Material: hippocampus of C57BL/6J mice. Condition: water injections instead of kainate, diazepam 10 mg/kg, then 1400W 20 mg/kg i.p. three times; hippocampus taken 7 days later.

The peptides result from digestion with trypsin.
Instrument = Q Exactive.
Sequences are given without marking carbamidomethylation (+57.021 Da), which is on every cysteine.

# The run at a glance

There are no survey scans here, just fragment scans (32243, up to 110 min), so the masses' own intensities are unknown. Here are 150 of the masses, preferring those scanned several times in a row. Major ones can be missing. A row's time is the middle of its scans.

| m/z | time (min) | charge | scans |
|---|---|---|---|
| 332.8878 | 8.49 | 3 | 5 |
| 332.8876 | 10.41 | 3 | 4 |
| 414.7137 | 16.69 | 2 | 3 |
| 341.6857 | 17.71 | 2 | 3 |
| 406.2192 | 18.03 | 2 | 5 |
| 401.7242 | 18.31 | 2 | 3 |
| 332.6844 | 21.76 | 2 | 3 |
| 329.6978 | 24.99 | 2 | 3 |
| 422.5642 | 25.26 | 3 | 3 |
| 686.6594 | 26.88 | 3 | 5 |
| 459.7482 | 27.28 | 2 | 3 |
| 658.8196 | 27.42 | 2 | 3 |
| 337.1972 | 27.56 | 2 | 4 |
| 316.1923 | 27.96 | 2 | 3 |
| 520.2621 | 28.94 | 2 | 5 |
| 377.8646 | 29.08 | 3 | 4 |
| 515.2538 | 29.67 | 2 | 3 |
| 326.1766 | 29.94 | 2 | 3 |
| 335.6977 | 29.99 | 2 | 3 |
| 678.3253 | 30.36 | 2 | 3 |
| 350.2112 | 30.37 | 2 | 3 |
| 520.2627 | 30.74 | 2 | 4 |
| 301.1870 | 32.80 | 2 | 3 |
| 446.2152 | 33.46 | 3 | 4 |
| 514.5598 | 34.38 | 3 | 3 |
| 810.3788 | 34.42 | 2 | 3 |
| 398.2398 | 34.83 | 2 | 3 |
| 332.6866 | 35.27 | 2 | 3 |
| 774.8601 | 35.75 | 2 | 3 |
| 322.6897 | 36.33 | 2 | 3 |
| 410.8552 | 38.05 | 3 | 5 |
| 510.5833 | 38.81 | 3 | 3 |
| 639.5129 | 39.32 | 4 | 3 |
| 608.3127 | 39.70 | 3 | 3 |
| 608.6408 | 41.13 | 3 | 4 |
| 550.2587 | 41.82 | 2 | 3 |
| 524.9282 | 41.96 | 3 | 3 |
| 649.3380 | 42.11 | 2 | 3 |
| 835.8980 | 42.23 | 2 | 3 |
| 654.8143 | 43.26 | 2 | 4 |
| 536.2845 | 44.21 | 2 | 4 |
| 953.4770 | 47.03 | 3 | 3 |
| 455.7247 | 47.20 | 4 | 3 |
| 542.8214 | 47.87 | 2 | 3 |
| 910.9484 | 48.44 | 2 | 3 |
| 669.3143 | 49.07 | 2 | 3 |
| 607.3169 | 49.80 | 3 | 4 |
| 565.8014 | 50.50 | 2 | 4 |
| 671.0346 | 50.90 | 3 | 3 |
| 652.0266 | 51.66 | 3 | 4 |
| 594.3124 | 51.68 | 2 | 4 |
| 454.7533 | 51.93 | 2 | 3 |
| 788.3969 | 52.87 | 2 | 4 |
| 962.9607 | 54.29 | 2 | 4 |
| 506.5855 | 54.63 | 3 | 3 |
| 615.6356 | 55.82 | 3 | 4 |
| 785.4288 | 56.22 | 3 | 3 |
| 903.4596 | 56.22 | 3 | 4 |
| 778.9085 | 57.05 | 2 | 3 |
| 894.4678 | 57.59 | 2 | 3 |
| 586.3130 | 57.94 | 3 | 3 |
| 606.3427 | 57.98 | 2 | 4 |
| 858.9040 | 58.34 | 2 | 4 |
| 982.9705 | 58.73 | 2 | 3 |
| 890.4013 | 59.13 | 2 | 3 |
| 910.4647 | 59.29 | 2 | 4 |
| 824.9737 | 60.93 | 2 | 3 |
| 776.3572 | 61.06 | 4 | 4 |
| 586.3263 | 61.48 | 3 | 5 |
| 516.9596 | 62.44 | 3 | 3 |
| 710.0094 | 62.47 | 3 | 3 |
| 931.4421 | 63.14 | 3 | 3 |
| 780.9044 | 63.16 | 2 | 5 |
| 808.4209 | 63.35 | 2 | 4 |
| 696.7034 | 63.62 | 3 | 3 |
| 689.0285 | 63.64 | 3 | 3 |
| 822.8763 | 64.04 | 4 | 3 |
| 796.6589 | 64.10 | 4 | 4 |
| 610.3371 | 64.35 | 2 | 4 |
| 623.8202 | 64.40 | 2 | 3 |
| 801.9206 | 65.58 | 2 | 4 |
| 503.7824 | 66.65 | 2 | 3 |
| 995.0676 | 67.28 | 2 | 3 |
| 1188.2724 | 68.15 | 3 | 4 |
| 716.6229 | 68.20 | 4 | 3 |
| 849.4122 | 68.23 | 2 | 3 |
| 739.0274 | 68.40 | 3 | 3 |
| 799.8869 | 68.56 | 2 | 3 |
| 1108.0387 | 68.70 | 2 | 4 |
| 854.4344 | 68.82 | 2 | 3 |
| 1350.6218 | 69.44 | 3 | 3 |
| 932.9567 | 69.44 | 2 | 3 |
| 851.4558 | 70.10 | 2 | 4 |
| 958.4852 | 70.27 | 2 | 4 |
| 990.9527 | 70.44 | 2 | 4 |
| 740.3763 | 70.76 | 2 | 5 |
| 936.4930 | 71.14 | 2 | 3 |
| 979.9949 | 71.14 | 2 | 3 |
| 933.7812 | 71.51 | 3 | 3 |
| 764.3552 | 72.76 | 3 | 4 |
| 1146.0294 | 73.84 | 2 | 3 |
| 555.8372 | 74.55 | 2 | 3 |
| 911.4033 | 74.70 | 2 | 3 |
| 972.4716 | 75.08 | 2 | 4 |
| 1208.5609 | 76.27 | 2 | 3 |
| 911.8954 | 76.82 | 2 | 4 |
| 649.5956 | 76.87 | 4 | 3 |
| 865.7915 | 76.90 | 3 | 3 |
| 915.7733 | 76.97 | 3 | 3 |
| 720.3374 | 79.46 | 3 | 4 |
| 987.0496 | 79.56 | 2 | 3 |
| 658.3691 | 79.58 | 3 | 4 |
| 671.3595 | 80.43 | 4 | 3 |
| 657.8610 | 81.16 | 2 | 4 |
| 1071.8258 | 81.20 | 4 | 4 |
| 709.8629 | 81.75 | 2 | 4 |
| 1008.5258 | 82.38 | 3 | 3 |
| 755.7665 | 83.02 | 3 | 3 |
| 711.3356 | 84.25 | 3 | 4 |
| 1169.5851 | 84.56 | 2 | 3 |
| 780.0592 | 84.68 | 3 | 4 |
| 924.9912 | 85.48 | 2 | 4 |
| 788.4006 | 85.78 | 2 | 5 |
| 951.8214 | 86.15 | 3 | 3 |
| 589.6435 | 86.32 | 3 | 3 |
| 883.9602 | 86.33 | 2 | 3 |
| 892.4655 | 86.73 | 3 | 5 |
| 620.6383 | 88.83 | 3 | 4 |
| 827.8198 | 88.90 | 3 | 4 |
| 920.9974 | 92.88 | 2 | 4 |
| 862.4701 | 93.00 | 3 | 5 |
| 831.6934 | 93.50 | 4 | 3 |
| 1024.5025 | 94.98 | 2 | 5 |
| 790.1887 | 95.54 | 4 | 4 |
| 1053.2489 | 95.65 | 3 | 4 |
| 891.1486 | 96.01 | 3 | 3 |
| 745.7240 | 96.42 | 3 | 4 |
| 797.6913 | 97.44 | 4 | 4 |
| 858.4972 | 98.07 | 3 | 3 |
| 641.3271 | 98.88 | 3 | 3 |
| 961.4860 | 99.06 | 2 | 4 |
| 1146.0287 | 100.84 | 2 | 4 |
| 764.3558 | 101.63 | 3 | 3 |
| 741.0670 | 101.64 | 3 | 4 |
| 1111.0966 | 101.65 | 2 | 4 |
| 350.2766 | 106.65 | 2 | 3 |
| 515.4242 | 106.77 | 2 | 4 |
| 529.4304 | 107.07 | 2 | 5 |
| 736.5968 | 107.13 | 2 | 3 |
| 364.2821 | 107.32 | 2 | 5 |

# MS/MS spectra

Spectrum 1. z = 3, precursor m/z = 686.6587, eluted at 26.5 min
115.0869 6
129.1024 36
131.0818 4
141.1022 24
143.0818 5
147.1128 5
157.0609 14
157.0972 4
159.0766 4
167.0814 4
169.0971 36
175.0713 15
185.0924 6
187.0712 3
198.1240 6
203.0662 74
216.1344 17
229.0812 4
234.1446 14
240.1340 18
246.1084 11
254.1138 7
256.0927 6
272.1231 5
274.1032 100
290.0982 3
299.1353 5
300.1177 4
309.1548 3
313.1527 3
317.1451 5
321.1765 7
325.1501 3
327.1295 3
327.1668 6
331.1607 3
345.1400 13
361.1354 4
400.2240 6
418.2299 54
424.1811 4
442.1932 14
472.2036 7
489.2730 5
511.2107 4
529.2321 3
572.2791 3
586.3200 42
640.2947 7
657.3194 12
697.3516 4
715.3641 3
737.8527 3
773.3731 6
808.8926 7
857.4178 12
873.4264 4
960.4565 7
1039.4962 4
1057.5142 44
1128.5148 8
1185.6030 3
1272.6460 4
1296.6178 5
Explained peaks:
b3: 274.1032
b2: 203.0662
y4: 418.2299
y11: 1057.5142
y6: 586.3200
y1-H2O: 129.1024
internal AP: 169.0971
internal AP-CO: 141.1022
internal AAP: 240.1340
y2-H2O: 216.1344
a2: 175.0713
y2: 234.1446
b5: 442.1932
b4: 345.1400
y18++: 857.4178
a3: 246.1084
internal PSSAE: 472.2036
y17++: 808.8926
y3: 321.1765
y10: 960.4565
internal PSS-H2O: 254.1138
internal PAAS: 327.1668
internal PS: 185.0924
internal AA-CO: 115.0869
b3-H2O: 256.0927
y16++: 773.3731
internal PSS: 272.1231
a4: 317.1451
internal AA: 143.0818
y1: 147.1128
y9: 873.4264
y7-H2O: 697.3516
internal AS: 159.0766
internal ASDS: 361.1354
y13: 1272.6460
internal PS-CO: 157.0972
y11-H2O: 1039.4962
internal PS-H2O: 167.0814
internal AS-CO: 131.0818
b5-H2O: 424.1811
b4-H2O: 327.1295
y7: 715.3641
internal DSK-H2O: 313.1527
y12: 1185.6030
internal DSK: 331.1607
internal DA: 187.0712
y15++: 737.8527
internal SDS: 290.0982
First choice: SDAAPAASDSKPSSAEPAPSSK
Reliability: 0.99
Close rivals: none in contention

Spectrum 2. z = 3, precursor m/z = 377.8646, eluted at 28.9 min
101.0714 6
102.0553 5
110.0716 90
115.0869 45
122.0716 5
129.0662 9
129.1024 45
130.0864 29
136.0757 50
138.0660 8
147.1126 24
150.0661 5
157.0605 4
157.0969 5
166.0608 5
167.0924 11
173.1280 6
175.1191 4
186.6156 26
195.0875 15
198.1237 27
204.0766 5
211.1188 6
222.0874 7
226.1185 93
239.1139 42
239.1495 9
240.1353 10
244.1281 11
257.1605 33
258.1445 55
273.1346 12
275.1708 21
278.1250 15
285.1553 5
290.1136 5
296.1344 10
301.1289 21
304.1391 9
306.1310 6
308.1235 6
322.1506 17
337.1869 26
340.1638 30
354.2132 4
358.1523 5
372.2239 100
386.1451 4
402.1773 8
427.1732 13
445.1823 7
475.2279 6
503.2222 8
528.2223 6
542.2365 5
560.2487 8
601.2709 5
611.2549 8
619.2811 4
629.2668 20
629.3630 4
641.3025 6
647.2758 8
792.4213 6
Explained peaks:
y3: 372.2239
internal PQ: 226.1185
imm(H): 110.0716
y2-NH3: 258.1445
imm(Y): 136.0757
y1-H2O: 129.1024
internal TH: 239.1139
y2-H2O: 257.1605
b3: 340.1638
y1-NH3: 130.0864
internal PQ-CO: 198.1237
y3++: 186.6156
y1: 147.1126
y2: 275.1708
internal HY: 301.1289
b6-H2O: 629.2668
b3-H2O: 322.1506
internal HY-CO: 273.1346
b4: 503.2222
b5: 560.2487
b6: 647.2758
internal THY: 402.1773
internal HYGS: 445.1823
imm(Q): 101.0714
internal TH-CO: 211.1188
a4: 475.2279
internal YGS: 308.1235
y7: 792.4213
b5-H2O: 542.2365
internal HYG: 358.1523
internal YGS-H2O: 290.1136
y6: 629.3630
a6: 619.2811
y3-H2O: 354.2132
First choice: TTHYGSLPQK
Reliability: 0.98
Close rivals: none in contention

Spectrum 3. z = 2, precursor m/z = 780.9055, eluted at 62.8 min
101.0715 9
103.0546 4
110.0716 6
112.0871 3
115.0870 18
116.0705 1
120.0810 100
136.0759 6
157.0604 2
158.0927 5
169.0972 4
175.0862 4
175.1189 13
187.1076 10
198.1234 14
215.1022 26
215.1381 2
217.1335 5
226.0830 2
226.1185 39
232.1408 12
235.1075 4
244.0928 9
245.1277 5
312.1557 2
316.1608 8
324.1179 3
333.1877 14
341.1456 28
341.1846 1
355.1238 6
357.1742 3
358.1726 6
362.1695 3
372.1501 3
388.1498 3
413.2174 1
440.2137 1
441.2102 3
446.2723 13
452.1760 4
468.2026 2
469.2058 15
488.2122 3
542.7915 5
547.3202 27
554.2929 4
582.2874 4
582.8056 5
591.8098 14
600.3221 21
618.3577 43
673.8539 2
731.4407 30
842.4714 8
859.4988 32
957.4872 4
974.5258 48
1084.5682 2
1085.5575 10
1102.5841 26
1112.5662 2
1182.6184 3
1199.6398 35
Explained peaks:
imm(F): 120.0810
y9: 974.5258
y6: 618.3577
internal PQ: 226.1185
y11: 1199.6398
y8: 859.4988
y7: 731.4407
internal PQD: 341.1456
y5: 547.3202
b2: 215.1022
y10: 1102.5841
y11++: 600.3221
internal PQDQ: 469.2058
y3: 333.1877
y11-NH3++: 591.8098
internal PQ-CO: 198.1234
y1: 175.1189
y4: 446.2723
y2: 232.1408
y10-NH3: 1085.5575
a2: 187.1076
imm(Q): 101.0715
internal QD: 244.0928
y3-NH3: 316.1608
y8-NH3: 842.4714
internal FP-CO: 217.1335
y1-NH3: 158.0927
internal FP: 245.1277
y10-H2O++: 542.7915
internal PQDQL: 582.2874
internal DFPQ: 488.2122
internal QDQ: 372.1501
internal DQL: 357.1742
imm(R-NH3): 112.0871
b4-H2O: 441.2102
b3: 362.1695
y11-NH3: 1182.6184
y12++: 673.8539
internal TL: 215.1381
y10-H2O: 1084.5682
First choice: VDFPQDQLATLTGR
Reliability: 0.99
Close rivals: none in contention

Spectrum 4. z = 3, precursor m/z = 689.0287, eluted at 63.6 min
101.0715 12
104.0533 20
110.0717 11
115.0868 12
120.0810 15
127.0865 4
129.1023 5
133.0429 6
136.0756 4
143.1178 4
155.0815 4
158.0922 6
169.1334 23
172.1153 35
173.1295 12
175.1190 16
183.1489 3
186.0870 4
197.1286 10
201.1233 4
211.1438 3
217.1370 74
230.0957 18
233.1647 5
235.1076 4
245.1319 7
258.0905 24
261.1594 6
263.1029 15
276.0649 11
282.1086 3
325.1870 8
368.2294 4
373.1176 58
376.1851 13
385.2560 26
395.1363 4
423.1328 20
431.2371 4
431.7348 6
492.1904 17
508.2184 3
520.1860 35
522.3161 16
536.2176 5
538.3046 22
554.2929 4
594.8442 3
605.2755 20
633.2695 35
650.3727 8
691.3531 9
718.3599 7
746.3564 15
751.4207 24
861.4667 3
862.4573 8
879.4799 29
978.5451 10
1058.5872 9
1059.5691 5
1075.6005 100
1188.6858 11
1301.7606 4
Explained peaks:
y9: 1075.6005
a2: 217.1370
internal PCD: 373.1176
internal PCDF: 520.1860
internal PCDFL: 633.2695
y7: 879.4799
y3: 385.2560
y6: 751.4207
internal PC: 258.0905
internal PV-CO: 169.1334
y9++: 538.3046
internal CDF: 423.1328
imm(M): 104.0533
internal PC-CO: 230.0957
y1: 175.1190
y4: 522.3161
internal PCDFLI: 746.3564
imm(F): 120.0810
internal DF: 263.1029
internal DFL: 376.1851
imm(Q): 101.0715
y10: 1188.6858
internal CD: 276.0649
imm(H): 110.0717
y8: 978.5451
internal PV: 197.1286
internal PVQTQH: 691.3531
internal PVQ: 325.1870
y5: 650.3727
y14++: 862.4573
b2: 245.1319
imm(C(cam)): 133.0429
internal FL: 261.1594
y1-NH3: 158.0922
y7-NH3++: 431.7348
internal CDFL: 536.2176
internal FL-CO: 233.1647
internal PVQTQ: 554.2929
y11: 1301.7606
internal DF-CO: 235.1076
y7-H2O++: 431.2371
y3-NH3: 368.2294
y10++: 594.8442
internal IP-CO: 183.1489
y7-H2O: 861.4667
internal IP: 211.1438
First choice: MIPCDFLIPVQTQHPIR
Reliability: 0.99
Close rivals: none in contention

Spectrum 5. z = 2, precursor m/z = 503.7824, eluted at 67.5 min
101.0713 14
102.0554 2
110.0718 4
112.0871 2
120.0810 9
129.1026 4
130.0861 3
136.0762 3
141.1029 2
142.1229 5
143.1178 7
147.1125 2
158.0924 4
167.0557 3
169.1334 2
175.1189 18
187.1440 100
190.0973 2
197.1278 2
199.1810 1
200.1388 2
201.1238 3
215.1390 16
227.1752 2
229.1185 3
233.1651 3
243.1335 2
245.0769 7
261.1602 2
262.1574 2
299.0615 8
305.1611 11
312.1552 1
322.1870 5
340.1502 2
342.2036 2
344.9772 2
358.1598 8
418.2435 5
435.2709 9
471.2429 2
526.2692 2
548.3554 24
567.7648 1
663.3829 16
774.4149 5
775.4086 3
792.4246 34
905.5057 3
Explained peaks:
a2: 187.1440
y6: 792.4246
y4: 548.3554
y1: 175.1189
y5: 663.3829
b2: 215.1390
y2-NH3: 305.1611
y3: 435.2709
imm(F): 120.0810
internal LED: 358.1598
internal ED: 245.0769
y2: 322.1870
y6-H2O: 774.4149
y3-NH3: 418.2435
y1-NH3: 158.0924
internal DI-CO: 201.1238
internal LF-CO: 233.1651
y7: 905.5057
internal DI: 229.1185
internal LEDI: 471.2429
imm(E): 102.0554
internal LED-H2O: 340.1502
internal DIL: 342.2036
b2-H2O: 197.1278
internal LF: 261.1602
internal LE: 243.1335
internal IL: 227.1752
imm(R-NH3): 112.0871
internal IL-CO: 199.1810
First choice: TLEDILFR
Reliability: 0.99
Close rivals: none in contention

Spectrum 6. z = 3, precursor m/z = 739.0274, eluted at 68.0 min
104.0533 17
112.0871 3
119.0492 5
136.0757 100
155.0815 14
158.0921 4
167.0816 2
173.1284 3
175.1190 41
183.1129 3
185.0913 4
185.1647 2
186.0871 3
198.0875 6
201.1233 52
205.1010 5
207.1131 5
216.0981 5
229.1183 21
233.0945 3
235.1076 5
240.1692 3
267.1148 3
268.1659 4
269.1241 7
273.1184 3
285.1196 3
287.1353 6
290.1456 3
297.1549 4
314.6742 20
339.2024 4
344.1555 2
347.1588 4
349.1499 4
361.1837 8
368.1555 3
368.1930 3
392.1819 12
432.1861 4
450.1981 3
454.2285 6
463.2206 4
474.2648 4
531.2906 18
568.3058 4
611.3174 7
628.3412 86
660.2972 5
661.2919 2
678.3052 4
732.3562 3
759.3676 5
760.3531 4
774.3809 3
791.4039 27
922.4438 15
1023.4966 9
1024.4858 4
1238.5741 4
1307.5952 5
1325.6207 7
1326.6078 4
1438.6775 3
Explained peaks:
imm(Y): 136.0757
y6: 628.3412
a2: 201.1233
y1: 175.1190
y7: 791.4039
b2: 229.1183
y6++: 314.6742
y5: 531.2906
imm(M): 104.0533
y8: 922.4438
internal PG: 155.0815
b3: 392.1819
y9: 1023.4966
y3: 361.1837
y6-NH3: 611.3174
y13: 1325.6207
internal ANT-H2O: 269.1241
internal NT-H2O: 198.0875
internal ANT: 287.1353
internal PGIAD: 454.2285
internal NT: 216.0981
b6-H2O: 660.2972
internal YA: 235.1076
y13-H2O: 1307.5952
b7-H2O: 759.3676
internal TM-CO: 205.1010
internal YA-CO: 207.1131
b4: 463.2206
internal PGI: 268.1659
internal PGIA: 339.2024
b7-NH3: 760.3531
b6: 678.3052
y4: 474.2648
y12: 1238.5741
y1-NH3: 158.0921
internal YAN: 349.1499
y2-NH3: 273.1184
internal AN: 186.0871
imm(R-NH3): 112.0871
y2: 290.1456
internal TM: 233.0945
y7-NH3: 774.3809
internal YANT: 450.1981
y3-NH3: 344.1555
b6-NH3: 661.2919
First choice: DLYANTVLSGGTTMYPGIADR
Reliability: 0.50
Close rivals: DLYANTVLSGGTTMYPGLADR, 0.50

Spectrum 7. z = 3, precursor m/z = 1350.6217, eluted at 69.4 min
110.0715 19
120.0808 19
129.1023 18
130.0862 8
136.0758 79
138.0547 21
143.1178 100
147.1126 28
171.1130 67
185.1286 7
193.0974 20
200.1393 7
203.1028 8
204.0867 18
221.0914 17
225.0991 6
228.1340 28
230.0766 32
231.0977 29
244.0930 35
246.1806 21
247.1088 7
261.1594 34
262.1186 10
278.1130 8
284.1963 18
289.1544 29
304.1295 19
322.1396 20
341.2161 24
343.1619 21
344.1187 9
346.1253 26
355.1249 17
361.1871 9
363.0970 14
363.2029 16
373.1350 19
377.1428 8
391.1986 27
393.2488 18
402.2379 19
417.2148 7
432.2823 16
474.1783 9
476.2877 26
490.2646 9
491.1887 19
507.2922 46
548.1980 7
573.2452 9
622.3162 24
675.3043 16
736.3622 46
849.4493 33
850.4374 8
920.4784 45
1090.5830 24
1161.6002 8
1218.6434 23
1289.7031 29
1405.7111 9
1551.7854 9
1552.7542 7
Explained peaks:
a2: 143.1178
imm(Y): 136.0758
b2: 171.1130
y6: 736.3622
y4: 507.2922
y8: 920.4784
internal DQ: 244.0930
y7: 849.4493
internal ND: 230.0766
internal TE: 231.0977
y13: 1289.7031
internal QV: 228.1340
y1: 147.1126
internal TED: 346.1253
y10: 1090.5830
y5: 622.3162
b4: 341.2161
y12: 1218.6434
internal DQV: 343.1619
y2: 246.1806
internal GY-CO: 193.0974
internal GYT: 322.1396
imm(H): 110.0715
internal NDNF: 491.1887
imm(F): 120.0808
internal GYT-H2O: 304.1295
internal EDQ: 373.1350
y1-H2O: 129.1023
b3: 284.1963
y3: 393.2488
internal EDQ-H2O: 355.1249
internal GY: 221.0914
internal SCD: 363.0970
internal FN: 262.1186
y15: 1551.7854
internal NFV: 361.1871
y4-NH3: 490.2646
internal NDN: 344.1187
y1-NH3: 130.0862
internal DFN: 377.1428
internal TE-CO: 203.1028
internal QV-CO: 200.1393
internal IA: 185.1286
internal SH: 225.0991
First choice: GILGYTEDQVVSCDFNSNSHSSTFDAGAGIALNDNFVK
Reliability: 0.90
Close rivals: none in contention

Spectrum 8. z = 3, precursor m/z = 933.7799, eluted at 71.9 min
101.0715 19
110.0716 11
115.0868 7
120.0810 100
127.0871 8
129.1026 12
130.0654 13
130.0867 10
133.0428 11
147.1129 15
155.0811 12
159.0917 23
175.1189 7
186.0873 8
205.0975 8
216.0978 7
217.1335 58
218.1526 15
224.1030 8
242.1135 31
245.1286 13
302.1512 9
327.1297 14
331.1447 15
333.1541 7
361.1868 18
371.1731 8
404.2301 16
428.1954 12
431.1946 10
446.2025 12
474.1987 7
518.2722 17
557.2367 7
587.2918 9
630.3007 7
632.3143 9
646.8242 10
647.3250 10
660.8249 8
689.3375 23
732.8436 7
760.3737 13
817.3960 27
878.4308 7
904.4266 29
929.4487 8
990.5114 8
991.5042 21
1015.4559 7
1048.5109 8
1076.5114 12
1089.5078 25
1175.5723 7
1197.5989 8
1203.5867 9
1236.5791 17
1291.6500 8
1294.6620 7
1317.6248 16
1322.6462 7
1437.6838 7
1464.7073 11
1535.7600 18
Explained peaks:
imm(F): 120.0810
internal PF-CO: 217.1335
b3: 242.1135
y9: 904.4266
y8: 817.3960
y11: 1089.5078
imm(W): 159.0917
y6: 689.3375
b9: 991.5042
imm(Q): 101.0715
internal NFV: 361.1868
y4: 518.2722
y12: 1236.5791
b12: 1317.6248
y3: 404.2301
y1: 147.1129
y2: 218.1526
internal PDN: 327.1297
y7: 760.3737
internal PF: 245.1286
b5-H2O: 428.1954
internal GP: 155.0811
b5: 446.2025
y1-H2O: 129.1026
y1-NH3: 130.0867
internal PFGQ[Deamidated]: 431.1946
y5: 632.3143
b11: 1203.5867
internal GPF: 302.1512
internal GQ: 186.0873
internal FG: 205.0975
b4-H2O: 371.1731
internal GP-CO: 127.0871
b3-H2O: 224.1030
internal PDNF: 474.1987
b13++: 732.8436
b6-H2O: 557.2367
y10-NH3: 1015.4559
internal FGQ: 333.1541
internal QS: 216.0978
First choice: SGPFGQ[Deamidated]IFRPDNFVFGQSGAGNNWAK
Reliability: 0.80
Close rivals: SGPFGQIFRPDN[Deamidated]FVFGQSGAGNNWAK, 0.15

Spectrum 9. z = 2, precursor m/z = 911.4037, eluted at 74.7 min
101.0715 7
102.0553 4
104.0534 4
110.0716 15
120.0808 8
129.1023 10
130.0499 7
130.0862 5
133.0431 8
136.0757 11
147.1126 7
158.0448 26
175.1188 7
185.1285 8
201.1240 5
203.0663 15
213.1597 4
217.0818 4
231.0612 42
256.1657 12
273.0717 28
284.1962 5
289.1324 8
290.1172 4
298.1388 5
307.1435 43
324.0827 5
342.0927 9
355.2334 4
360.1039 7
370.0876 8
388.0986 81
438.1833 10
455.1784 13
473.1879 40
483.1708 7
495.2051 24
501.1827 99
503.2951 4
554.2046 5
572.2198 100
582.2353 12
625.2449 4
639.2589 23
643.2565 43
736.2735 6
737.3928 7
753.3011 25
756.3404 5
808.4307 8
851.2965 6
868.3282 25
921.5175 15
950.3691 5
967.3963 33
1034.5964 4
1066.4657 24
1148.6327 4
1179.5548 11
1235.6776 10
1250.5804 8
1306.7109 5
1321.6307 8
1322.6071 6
Explained peaks:
b5: 572.2198
b4: 501.1827
b3: 388.0986
b6: 643.2565
y2: 307.1435
internal DD: 231.0612
a4: 473.1879
y9: 967.3963
b2: 273.0717
b1: 158.0448
y7: 753.3011
y8: 868.3282
y10: 1066.4657
y4: 495.2051
y6: 639.2589
internal DD-CO: 203.0663
y5: 582.2353
internal IAA: 256.1657
y11: 1179.5548
y3: 438.1833
y1-H2O: 129.1023
b3-H2O: 370.0876
y13: 1321.6307
y12: 1250.5804
y2-H2O: 289.1324
internal IA: 185.1285
imm(C(cam)): 133.0431
a3: 360.1039
b4-H2O: 483.1708
y1: 147.1126
a1: 130.0499
y7-NH3: 736.2735
y8-NH3: 851.2965
y1-NH3: 130.0862
b7: 756.3404
b5-H2O: 554.2046
y9-NH3: 950.3691
internal ALV: 284.1962
internal AALV: 355.2334
imm(M): 104.0534
y2-NH3: 290.1172
internal LV: 213.1597
b6-H2O: 625.2449
First choice: [Acetyl]-DDDIAALVVDNGSGMCK
Reliability: 0.99
Close rivals: none in contention

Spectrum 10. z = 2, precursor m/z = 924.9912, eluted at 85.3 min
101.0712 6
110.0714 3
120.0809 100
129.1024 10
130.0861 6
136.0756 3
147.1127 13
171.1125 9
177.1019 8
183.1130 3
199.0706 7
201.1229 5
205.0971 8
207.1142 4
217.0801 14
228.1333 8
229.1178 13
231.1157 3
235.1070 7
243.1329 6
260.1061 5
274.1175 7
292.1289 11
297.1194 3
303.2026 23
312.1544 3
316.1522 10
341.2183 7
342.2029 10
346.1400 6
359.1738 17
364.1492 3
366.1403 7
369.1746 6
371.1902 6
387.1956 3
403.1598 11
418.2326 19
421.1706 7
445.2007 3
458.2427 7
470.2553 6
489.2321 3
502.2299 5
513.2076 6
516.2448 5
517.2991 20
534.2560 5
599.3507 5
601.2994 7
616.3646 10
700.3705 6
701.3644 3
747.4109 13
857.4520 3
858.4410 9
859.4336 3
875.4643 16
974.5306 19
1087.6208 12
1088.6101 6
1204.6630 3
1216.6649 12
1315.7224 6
Explained peaks:
imm(F): 120.0809
y3: 303.2026
y5: 517.2991
y4: 418.2326
b9: 974.5306
internal VQM: 359.1738
b8: 875.4643
internal SE: 217.0801
y1: 147.1127
y7: 747.4109
internal EV: 229.1178
y10: 1087.6208
y11: 1216.6649
internal GFS: 292.1289
internal SEV: 316.1522
internal VEL: 342.2029
y6: 616.3646
y1-H2O: 129.1024
y8-NH3: 858.4410
b2: 171.1125
internal GF-CO: 177.1019
internal VQ: 228.1333
internal GF: 205.0971
internal SE-H2O: 199.0706
internal FS: 235.1070
internal GFS-H2O: 274.1175
internal GFSE: 421.1706
internal VQMV: 458.2427
internal LVQ: 341.2183
internal VVDG: 371.1902
y1-NH3: 130.0861
internal FSE-H2O: 346.1400
y12: 1315.7224
internal EL: 243.1329
imm(Q): 101.0712
b5-H2O: 516.2448
internal QM: 260.1061
y6-NH3: 599.3507
internal EV-CO: 201.1229
b5: 534.2560
internal FS-CO: 207.1142
b4-H2O: 387.1956
internal FSE: 364.1492
internal MV: 231.1157
y16-H2O++: 859.4336
b8-H2O: 857.4520
First choice: LGFSEVELVQMVVDGVK
Reliability: 0.99
Close rivals: none in contention

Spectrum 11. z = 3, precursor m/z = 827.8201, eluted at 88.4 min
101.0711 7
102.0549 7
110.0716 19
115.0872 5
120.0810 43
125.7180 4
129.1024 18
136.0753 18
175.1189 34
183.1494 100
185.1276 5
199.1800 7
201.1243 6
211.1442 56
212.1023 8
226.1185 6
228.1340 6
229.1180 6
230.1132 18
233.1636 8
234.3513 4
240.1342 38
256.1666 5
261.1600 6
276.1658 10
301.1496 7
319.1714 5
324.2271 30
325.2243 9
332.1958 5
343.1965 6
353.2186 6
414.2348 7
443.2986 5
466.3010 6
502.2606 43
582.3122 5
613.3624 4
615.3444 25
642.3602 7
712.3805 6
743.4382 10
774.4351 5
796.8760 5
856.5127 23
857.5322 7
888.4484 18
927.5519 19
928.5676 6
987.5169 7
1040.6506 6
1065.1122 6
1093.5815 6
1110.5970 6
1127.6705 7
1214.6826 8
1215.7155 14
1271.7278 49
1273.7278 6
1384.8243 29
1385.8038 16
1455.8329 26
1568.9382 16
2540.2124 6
Explained peaks:
internal PI-CO: 183.1494
internal PI: 211.1442
y12: 1271.7278
y4: 502.2606
imm(F): 120.0810
b3: 240.1342
y1: 175.1189
internal PIL: 324.2271
y13: 1384.8243
y14: 1455.8329
y5: 615.3444
y7: 856.5127
y8: 927.5519
internal ASA: 230.1132
y15: 1568.9382
y2: 276.1658
y6: 743.4382
a4: 325.2243
internal LF-CO: 233.1636
internal ASA-H2O: 212.1023
y10: 1127.6705
internal ASAA: 301.1496
imm(E): 102.0549
internal SAAL: 343.1965
internal SL: 201.1243
internal LF: 261.1600
b4: 353.2186
y9: 1040.6506
y21++: 1065.1122
b5: 466.3010
internal AAL: 256.1666
internal AL: 185.1276
a2: 115.0872
internal LFA: 332.1958
b6: 613.3624
First choice: AAPILFASAALALGSSLALKLPETR
Reliability: 0.99
Close rivals: none in contention

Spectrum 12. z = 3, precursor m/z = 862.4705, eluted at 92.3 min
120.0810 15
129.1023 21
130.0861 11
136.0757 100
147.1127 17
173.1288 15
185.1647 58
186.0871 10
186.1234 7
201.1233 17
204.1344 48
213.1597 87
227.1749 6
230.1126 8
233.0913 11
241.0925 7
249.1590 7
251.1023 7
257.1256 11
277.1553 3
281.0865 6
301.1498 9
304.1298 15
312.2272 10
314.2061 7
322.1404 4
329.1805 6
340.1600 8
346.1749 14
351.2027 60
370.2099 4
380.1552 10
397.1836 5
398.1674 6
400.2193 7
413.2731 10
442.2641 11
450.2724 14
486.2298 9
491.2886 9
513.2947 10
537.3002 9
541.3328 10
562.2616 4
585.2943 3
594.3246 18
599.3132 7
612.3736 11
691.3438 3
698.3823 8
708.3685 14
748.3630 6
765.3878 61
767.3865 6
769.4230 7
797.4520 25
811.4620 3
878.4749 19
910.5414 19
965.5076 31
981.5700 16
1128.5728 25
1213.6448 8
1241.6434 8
Explained peaks:
imm(Y): 136.0757
b2: 213.1597
y8: 765.3878
y3: 351.2027
a2: 185.1647
y2: 204.1344
y10: 965.5076
b9: 797.4520
y11: 1128.5728
y1-H2O: 129.1023
y9: 878.4749
b10: 910.5414
y6: 594.3246
internal VT: 201.1233
y1: 147.1127
b11: 981.5700
imm(F): 120.0810
internal VT-CO: 173.1288
internal AYS-H2O: 304.1298
y7-NH3++: 346.1749
y7: 708.3685
y4: 450.2724
b7: 612.3736
internal YS-H2O: 233.0913
y1-NH3: 130.0861
internal AGQ: 257.1256
b3: 312.2272
b4: 413.2731
internal GQ: 186.0871
b6: 541.3328
y5: 537.3002
internal TGAA: 301.1498
internal TGA: 230.1126
b13-H2O: 1213.6448
y12: 1241.6434
internal YS: 251.1023
internal LY-CO: 249.1590
y2-H2O: 186.1234
internal LVT: 314.2061
internal VTGA: 329.1805
internal LL: 227.1749
y8-NH3: 748.3630
internal AGQI: 370.2099
internal AYS: 322.1404
internal LY: 277.1553
y7-NH3: 691.3438
First choice: VLVTGAAGQIAYSLLYSIGNGSVFGK
Reliability: 0.99
Close rivals: none in contention

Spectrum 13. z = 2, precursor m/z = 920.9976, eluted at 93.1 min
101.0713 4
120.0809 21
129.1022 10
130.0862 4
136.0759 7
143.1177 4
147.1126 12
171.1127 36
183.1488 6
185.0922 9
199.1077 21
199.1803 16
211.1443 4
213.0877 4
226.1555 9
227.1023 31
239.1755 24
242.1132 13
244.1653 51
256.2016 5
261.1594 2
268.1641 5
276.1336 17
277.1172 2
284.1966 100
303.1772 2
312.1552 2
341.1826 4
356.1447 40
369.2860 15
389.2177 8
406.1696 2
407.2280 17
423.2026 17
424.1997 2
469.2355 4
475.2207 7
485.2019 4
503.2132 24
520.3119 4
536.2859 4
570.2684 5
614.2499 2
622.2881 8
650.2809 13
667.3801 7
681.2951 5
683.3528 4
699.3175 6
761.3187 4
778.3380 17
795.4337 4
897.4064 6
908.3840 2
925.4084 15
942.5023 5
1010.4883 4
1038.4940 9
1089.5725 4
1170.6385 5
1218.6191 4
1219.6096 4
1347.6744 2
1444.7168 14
Explained peaks:
b3: 284.1966
y2: 244.1653
internal PEE: 356.1447
b2: 171.1127
internal PE: 227.1023
internal PEEF: 503.2132
internal PE-CO: 199.1077
imm(F): 120.0809
y3: 407.2280
internal PEEFFQ: 778.3380
internal FQ: 276.1336
internal FFQ: 423.2026
y11: 1444.7168
internal PEEFF: 650.2809
y1: 147.1126
y1-H2O: 129.1022
y2-H2O: 226.1555
y3-H2O: 389.2177
imm(Y): 136.0759
y5: 667.3801
internal IP-CO: 183.1488
a3: 256.2016
y7: 942.5023
internal FFQF: 570.2684
internal FQFL: 536.2859
imm(Q): 101.0713
a2: 143.1177
y6: 795.4337
y9: 1218.6191
internal IP: 211.1443
y4: 520.3119
y8: 1089.5725
y1-NH3: 130.0862
internal EF: 277.1172
internal FL: 261.1594
First choice: LGLIPEEFFQFLYPK
Reliability: 0.99
Close rivals: none in contention

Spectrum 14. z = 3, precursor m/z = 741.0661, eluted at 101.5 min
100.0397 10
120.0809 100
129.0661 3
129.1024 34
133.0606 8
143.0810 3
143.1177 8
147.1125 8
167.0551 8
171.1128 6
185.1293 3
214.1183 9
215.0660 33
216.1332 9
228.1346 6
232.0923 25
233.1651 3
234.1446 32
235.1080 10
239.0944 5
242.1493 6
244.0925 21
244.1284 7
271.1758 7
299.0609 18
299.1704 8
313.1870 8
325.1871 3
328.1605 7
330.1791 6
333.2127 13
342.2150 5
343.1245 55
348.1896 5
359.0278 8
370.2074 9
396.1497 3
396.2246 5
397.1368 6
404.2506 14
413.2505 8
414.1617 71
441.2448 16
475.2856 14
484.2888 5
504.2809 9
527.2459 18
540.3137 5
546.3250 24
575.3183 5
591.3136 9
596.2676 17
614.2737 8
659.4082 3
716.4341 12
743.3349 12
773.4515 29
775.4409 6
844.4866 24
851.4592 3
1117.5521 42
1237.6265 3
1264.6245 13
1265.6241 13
Explained peaks:
imm(F): 120.0809
b4: 414.1617
b3: 343.1245
b10: 1117.5521
y1-H2O: 129.1024
b2: 215.0660
y2: 234.1446
y9: 773.4515
y6: 546.3250
y10: 844.4866
internal DQ: 244.0925
b5: 527.2459
b6-H2O: 596.2676
y5: 475.2856
y4: 404.2506
b11 iso1: 1265.6241
b11: 1264.6245
y3: 333.2127
b7-H2O: 743.3349
y8: 716.4341
internal SF: 235.1080
b1: 100.0397
internal FLKD: 504.2809
internal AAA: 214.1183
y2-H2O: 216.1332
internal GI-CO: 143.1177
b6: 614.2737
y1: 147.1125
internal LAGG: 299.1704
internal QAL: 313.1870
internal KD: 244.1284
internal GGI: 228.1346
internal GI: 171.1128
internal LSF-H2O: 330.1791
internal LAG: 242.1493
b4-NH3: 397.1368
internal LSF: 348.1896
y7: 659.4082
internal AL: 185.1293
internal AA: 143.0810
internal AG: 129.0661
b4-H2O: 396.1497
First choice: [Acetyl]-GDQALSFLKDFLAGGIAAAVSK
Reliability: 0.99
Close rivals: none in contention

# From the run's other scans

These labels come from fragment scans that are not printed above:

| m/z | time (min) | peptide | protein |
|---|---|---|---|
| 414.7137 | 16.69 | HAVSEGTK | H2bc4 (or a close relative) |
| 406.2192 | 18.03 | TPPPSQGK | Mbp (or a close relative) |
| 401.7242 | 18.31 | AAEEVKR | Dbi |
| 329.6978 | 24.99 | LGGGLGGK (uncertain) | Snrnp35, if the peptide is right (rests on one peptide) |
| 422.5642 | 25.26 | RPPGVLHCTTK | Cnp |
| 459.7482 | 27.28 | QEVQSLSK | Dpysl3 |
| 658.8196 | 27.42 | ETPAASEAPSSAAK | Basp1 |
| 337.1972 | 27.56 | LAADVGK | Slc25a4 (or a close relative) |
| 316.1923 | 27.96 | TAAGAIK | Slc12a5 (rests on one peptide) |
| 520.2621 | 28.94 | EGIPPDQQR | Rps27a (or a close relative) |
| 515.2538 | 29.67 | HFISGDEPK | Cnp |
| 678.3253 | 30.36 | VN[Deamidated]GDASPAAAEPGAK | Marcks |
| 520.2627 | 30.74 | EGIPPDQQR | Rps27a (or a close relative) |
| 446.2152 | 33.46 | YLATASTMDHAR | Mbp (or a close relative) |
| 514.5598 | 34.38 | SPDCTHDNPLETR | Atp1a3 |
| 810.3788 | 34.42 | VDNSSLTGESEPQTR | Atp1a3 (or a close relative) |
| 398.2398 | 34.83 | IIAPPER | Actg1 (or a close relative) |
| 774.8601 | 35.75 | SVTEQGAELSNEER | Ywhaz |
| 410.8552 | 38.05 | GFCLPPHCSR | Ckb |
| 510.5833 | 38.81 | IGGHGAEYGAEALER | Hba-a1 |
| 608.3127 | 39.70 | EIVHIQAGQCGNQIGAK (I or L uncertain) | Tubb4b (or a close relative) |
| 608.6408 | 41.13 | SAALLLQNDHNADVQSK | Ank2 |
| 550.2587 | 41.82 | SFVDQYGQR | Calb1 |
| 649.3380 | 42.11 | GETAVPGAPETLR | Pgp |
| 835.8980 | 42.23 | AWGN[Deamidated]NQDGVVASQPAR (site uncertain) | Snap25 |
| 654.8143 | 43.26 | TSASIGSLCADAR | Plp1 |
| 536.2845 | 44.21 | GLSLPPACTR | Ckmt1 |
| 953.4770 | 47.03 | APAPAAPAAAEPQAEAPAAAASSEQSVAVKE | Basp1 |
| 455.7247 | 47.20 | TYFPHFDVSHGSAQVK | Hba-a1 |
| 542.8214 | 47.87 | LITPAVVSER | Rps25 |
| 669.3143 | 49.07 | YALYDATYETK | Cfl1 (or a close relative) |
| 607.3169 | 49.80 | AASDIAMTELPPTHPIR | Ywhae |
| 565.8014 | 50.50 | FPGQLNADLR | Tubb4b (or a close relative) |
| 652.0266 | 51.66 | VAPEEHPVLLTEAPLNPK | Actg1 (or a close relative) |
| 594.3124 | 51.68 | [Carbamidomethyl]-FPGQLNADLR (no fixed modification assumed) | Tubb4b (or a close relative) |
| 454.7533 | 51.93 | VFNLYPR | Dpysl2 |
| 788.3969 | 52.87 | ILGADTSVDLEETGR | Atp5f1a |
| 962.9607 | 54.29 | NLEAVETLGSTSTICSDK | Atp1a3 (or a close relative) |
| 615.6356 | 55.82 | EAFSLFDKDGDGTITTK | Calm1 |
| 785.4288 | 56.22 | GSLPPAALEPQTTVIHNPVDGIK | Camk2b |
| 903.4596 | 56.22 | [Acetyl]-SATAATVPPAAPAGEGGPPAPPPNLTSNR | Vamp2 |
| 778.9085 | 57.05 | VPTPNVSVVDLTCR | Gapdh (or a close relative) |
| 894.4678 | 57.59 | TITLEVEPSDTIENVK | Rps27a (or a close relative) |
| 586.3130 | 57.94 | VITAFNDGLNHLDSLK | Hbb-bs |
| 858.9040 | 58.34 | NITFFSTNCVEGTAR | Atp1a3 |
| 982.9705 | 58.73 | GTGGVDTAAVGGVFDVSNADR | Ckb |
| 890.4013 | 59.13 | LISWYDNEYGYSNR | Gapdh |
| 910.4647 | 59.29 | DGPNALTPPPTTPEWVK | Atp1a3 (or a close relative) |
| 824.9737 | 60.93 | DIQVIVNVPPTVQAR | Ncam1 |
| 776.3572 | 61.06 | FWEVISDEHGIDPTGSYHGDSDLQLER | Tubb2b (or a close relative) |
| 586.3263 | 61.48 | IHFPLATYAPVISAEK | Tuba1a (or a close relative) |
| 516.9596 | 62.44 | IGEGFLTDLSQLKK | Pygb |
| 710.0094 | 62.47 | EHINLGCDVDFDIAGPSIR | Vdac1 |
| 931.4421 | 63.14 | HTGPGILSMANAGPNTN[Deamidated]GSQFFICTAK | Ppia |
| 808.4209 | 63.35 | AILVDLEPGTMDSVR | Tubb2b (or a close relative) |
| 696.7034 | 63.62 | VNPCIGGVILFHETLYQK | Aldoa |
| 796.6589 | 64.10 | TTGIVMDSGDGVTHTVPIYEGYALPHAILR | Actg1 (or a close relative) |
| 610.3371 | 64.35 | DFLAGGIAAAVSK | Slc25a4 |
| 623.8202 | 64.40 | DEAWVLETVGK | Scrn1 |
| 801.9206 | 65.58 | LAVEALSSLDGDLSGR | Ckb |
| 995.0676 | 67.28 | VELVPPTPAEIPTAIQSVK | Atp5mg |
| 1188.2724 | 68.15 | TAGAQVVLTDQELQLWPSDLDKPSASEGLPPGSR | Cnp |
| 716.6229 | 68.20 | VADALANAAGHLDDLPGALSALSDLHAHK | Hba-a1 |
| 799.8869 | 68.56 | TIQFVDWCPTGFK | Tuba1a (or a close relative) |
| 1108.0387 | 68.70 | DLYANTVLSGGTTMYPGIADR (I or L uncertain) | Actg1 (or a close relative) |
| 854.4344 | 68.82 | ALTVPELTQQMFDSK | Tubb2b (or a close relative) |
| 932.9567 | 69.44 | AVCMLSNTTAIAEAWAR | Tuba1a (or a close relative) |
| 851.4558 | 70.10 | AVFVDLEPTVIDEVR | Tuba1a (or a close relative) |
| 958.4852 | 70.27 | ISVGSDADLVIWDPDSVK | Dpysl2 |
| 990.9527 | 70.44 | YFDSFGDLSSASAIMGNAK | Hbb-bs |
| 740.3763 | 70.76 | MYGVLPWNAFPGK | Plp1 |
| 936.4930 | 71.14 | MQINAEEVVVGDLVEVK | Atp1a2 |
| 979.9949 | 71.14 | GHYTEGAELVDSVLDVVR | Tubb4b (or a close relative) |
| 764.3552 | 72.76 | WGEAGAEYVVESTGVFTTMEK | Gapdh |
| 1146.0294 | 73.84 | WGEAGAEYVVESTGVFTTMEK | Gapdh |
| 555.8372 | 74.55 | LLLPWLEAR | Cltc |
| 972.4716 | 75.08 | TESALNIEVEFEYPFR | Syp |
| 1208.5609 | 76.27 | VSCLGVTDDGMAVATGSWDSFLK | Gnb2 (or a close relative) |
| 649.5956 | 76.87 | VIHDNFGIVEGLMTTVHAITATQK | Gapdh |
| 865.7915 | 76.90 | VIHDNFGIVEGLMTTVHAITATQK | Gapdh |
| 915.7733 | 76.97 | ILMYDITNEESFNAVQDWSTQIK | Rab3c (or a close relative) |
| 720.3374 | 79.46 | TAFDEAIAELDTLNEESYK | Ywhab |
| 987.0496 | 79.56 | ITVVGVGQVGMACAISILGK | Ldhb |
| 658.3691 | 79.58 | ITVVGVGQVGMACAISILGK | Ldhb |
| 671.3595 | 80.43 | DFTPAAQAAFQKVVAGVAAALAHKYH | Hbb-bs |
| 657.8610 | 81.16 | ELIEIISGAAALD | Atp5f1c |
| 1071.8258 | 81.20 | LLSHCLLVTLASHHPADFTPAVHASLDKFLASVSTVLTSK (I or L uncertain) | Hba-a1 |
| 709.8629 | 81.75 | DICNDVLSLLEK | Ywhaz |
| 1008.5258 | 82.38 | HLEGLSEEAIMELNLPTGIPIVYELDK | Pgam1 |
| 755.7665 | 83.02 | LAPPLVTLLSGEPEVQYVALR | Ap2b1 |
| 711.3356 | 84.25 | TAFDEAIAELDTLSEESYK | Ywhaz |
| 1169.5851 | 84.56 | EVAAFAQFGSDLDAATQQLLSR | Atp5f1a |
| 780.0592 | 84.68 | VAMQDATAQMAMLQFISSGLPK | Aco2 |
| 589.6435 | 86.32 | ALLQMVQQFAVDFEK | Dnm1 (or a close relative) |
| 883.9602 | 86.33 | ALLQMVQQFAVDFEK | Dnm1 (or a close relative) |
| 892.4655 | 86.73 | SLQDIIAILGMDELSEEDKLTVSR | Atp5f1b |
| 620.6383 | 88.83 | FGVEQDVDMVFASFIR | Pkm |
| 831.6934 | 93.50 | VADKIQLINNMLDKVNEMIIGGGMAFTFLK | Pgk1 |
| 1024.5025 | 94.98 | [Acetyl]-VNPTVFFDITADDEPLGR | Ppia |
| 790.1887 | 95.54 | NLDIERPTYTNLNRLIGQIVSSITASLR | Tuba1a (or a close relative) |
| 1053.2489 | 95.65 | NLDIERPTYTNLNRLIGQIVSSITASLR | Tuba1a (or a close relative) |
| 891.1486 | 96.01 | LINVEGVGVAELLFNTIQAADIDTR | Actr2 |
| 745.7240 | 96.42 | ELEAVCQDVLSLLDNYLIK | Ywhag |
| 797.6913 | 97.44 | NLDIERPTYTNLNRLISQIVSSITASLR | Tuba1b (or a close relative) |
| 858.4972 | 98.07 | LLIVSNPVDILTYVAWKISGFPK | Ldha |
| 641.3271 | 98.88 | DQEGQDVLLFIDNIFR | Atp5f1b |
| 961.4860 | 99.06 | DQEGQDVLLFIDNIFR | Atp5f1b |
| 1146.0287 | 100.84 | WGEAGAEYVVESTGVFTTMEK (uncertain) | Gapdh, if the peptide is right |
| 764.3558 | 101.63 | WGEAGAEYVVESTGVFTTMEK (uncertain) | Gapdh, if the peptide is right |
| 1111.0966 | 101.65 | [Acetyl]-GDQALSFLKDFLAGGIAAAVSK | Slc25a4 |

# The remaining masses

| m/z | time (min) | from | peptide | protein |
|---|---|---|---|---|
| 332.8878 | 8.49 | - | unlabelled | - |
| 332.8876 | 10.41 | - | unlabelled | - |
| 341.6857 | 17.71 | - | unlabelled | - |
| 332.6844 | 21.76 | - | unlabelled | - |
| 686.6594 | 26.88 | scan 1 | SDAAPAASDSKPSSAEPAPSSK | Basp1 |
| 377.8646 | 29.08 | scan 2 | TTHYGSLPQK | Mbp (or a close relative) |
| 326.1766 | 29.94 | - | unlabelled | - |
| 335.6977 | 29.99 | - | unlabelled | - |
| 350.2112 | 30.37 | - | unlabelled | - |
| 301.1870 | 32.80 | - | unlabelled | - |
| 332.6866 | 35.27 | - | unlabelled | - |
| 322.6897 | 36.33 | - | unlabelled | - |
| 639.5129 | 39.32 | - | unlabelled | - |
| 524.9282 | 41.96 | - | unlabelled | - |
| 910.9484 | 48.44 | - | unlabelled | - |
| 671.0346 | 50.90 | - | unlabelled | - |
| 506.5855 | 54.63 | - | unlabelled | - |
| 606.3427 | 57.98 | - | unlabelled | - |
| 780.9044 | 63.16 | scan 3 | VDFPQDQLATLTGR | Mdh2 |
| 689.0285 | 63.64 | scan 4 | MIPCDFLIPVQTQHPIR | Gpi |
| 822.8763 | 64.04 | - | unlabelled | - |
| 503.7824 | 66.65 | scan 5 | TLEDILFR | Fgg |
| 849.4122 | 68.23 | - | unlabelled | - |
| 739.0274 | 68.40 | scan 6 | DLYANTVLSGGTTMYPGIADR (I or L uncertain) | Actg1 (or a close relative) |
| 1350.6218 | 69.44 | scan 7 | GILGYTEDQVVSCDFNSNSHSSTFDAGAGIALNDNFVK | Gapdh |
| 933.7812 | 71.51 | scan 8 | SGPFGQ[Deamidated]IFRPDNFVFGQSGAGNNWAK (site uncertain) | Tubb4b (or a close relative) |
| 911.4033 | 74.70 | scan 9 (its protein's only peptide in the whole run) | [Acetyl]-DDDIAALVVDNGSGMCK | Actb (rests on one peptide) |
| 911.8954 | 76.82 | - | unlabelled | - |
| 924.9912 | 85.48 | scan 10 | LGFSEVELVQMVVDGVK | Ckb |
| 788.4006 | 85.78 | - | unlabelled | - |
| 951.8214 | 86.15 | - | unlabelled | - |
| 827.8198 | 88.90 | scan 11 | AAPILFASAALALGSSLALKLPETR | Sv2a |
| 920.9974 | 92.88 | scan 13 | LGLIPEEFFQFLYPK | Atp5pb |
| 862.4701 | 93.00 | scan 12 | VLVTGAAGQIAYSLLYSIGNGSVFGK | Mdh1 |
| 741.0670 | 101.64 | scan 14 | [Acetyl]-GDQALSFLKDFLAGGIAAAVSK | Slc25a4 |
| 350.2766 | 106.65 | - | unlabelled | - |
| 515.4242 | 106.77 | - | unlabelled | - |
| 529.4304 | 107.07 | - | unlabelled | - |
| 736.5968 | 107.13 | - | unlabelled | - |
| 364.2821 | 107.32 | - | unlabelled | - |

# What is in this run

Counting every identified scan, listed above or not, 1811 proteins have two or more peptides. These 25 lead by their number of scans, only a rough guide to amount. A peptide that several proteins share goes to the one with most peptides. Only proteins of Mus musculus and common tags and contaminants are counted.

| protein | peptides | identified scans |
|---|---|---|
| Spectrin alpha chain, non-erythrocytic 1 (Sptan1, P16546) | 169 | 265 |
| Actin, cytoplasmic 2 (Actg1, P63260) | 39 | 220 |
| Spectrin beta chain, non-erythrocytic 1 (Sptbn1, Q62261) | 134 | 183 |
| Sodium/potassium-transporting ATPase subunit alpha-3 (Atp1a3, Q6PIC6) | 61 | 173 |
| Clathrin heavy chain 1 (Cltc, Q68FD5) | 104 | 169 |
| Tubulin alpha-1A chain (Tuba1a, P68369) (or a close relative) | 35 | 167 |
| Tubulin beta-4B chain (Tubb4b, P68372) | 42 | 165 |
| Cytoplasmic dynein 1 heavy chain 1 (Dync1h1, Q9JHU4) | 144 | 158 |
| Glyceraldehyde-3-phosphate dehydrogenase (Gapdh, P16858) | 31 | 108 |
| Microtubule-associated protein 2 (Map2, P20357) | 80 | 105 |
| Creatine kinase B-type (Ckb, Q04447) | 28 | 102 |
| Microtubule-associated protein 1A (Map1a, Q9QYR6) | 77 | 93 |
| Fructose-bisphosphate aldolase A (Aldoa, P05064) | 35 | 92 |
| ATP synthase F(1) complex catalytic subunit beta, mitochondrial (Atp5f1b, P56480) | 33 | 92 |
| Albumin (Alb, P07724) | 47 | 88 |
| Vesicle-fusing ATPase (Nsf, P46460) | 52 | 87 |
| 2',3'-cyclic-nucleotide 3'-phosphodiesterase (Cnp, P16330) | 44 | 87 |
| Ankyrin-2 (Ank2, Q8C8R3) | 74 | 84 |
| Pyruvate kinase PKM (Pkm, P52480) | 43 | 84 |
| Aconitate hydratase, mitochondrial (Aco2, Q99KI0) | 44 | 83 |
| ATP synthase F(1) complex subunit alpha, mitochondrial (Atp5f1a, Q03265) | 39 | 83 |
| Syntaxin-binding protein 1 (Stxbp1, O08599) | 46 | 80 |
| Spectrin beta chain (Sptbn2, Q68FG2) | 69 | 79 |
| Dynamin-1 (Dnm1, P39053) | 51 | 79 |
| Heat shock cognate 71 kDa protein (Hspa8, P63017) | 40 | 79 |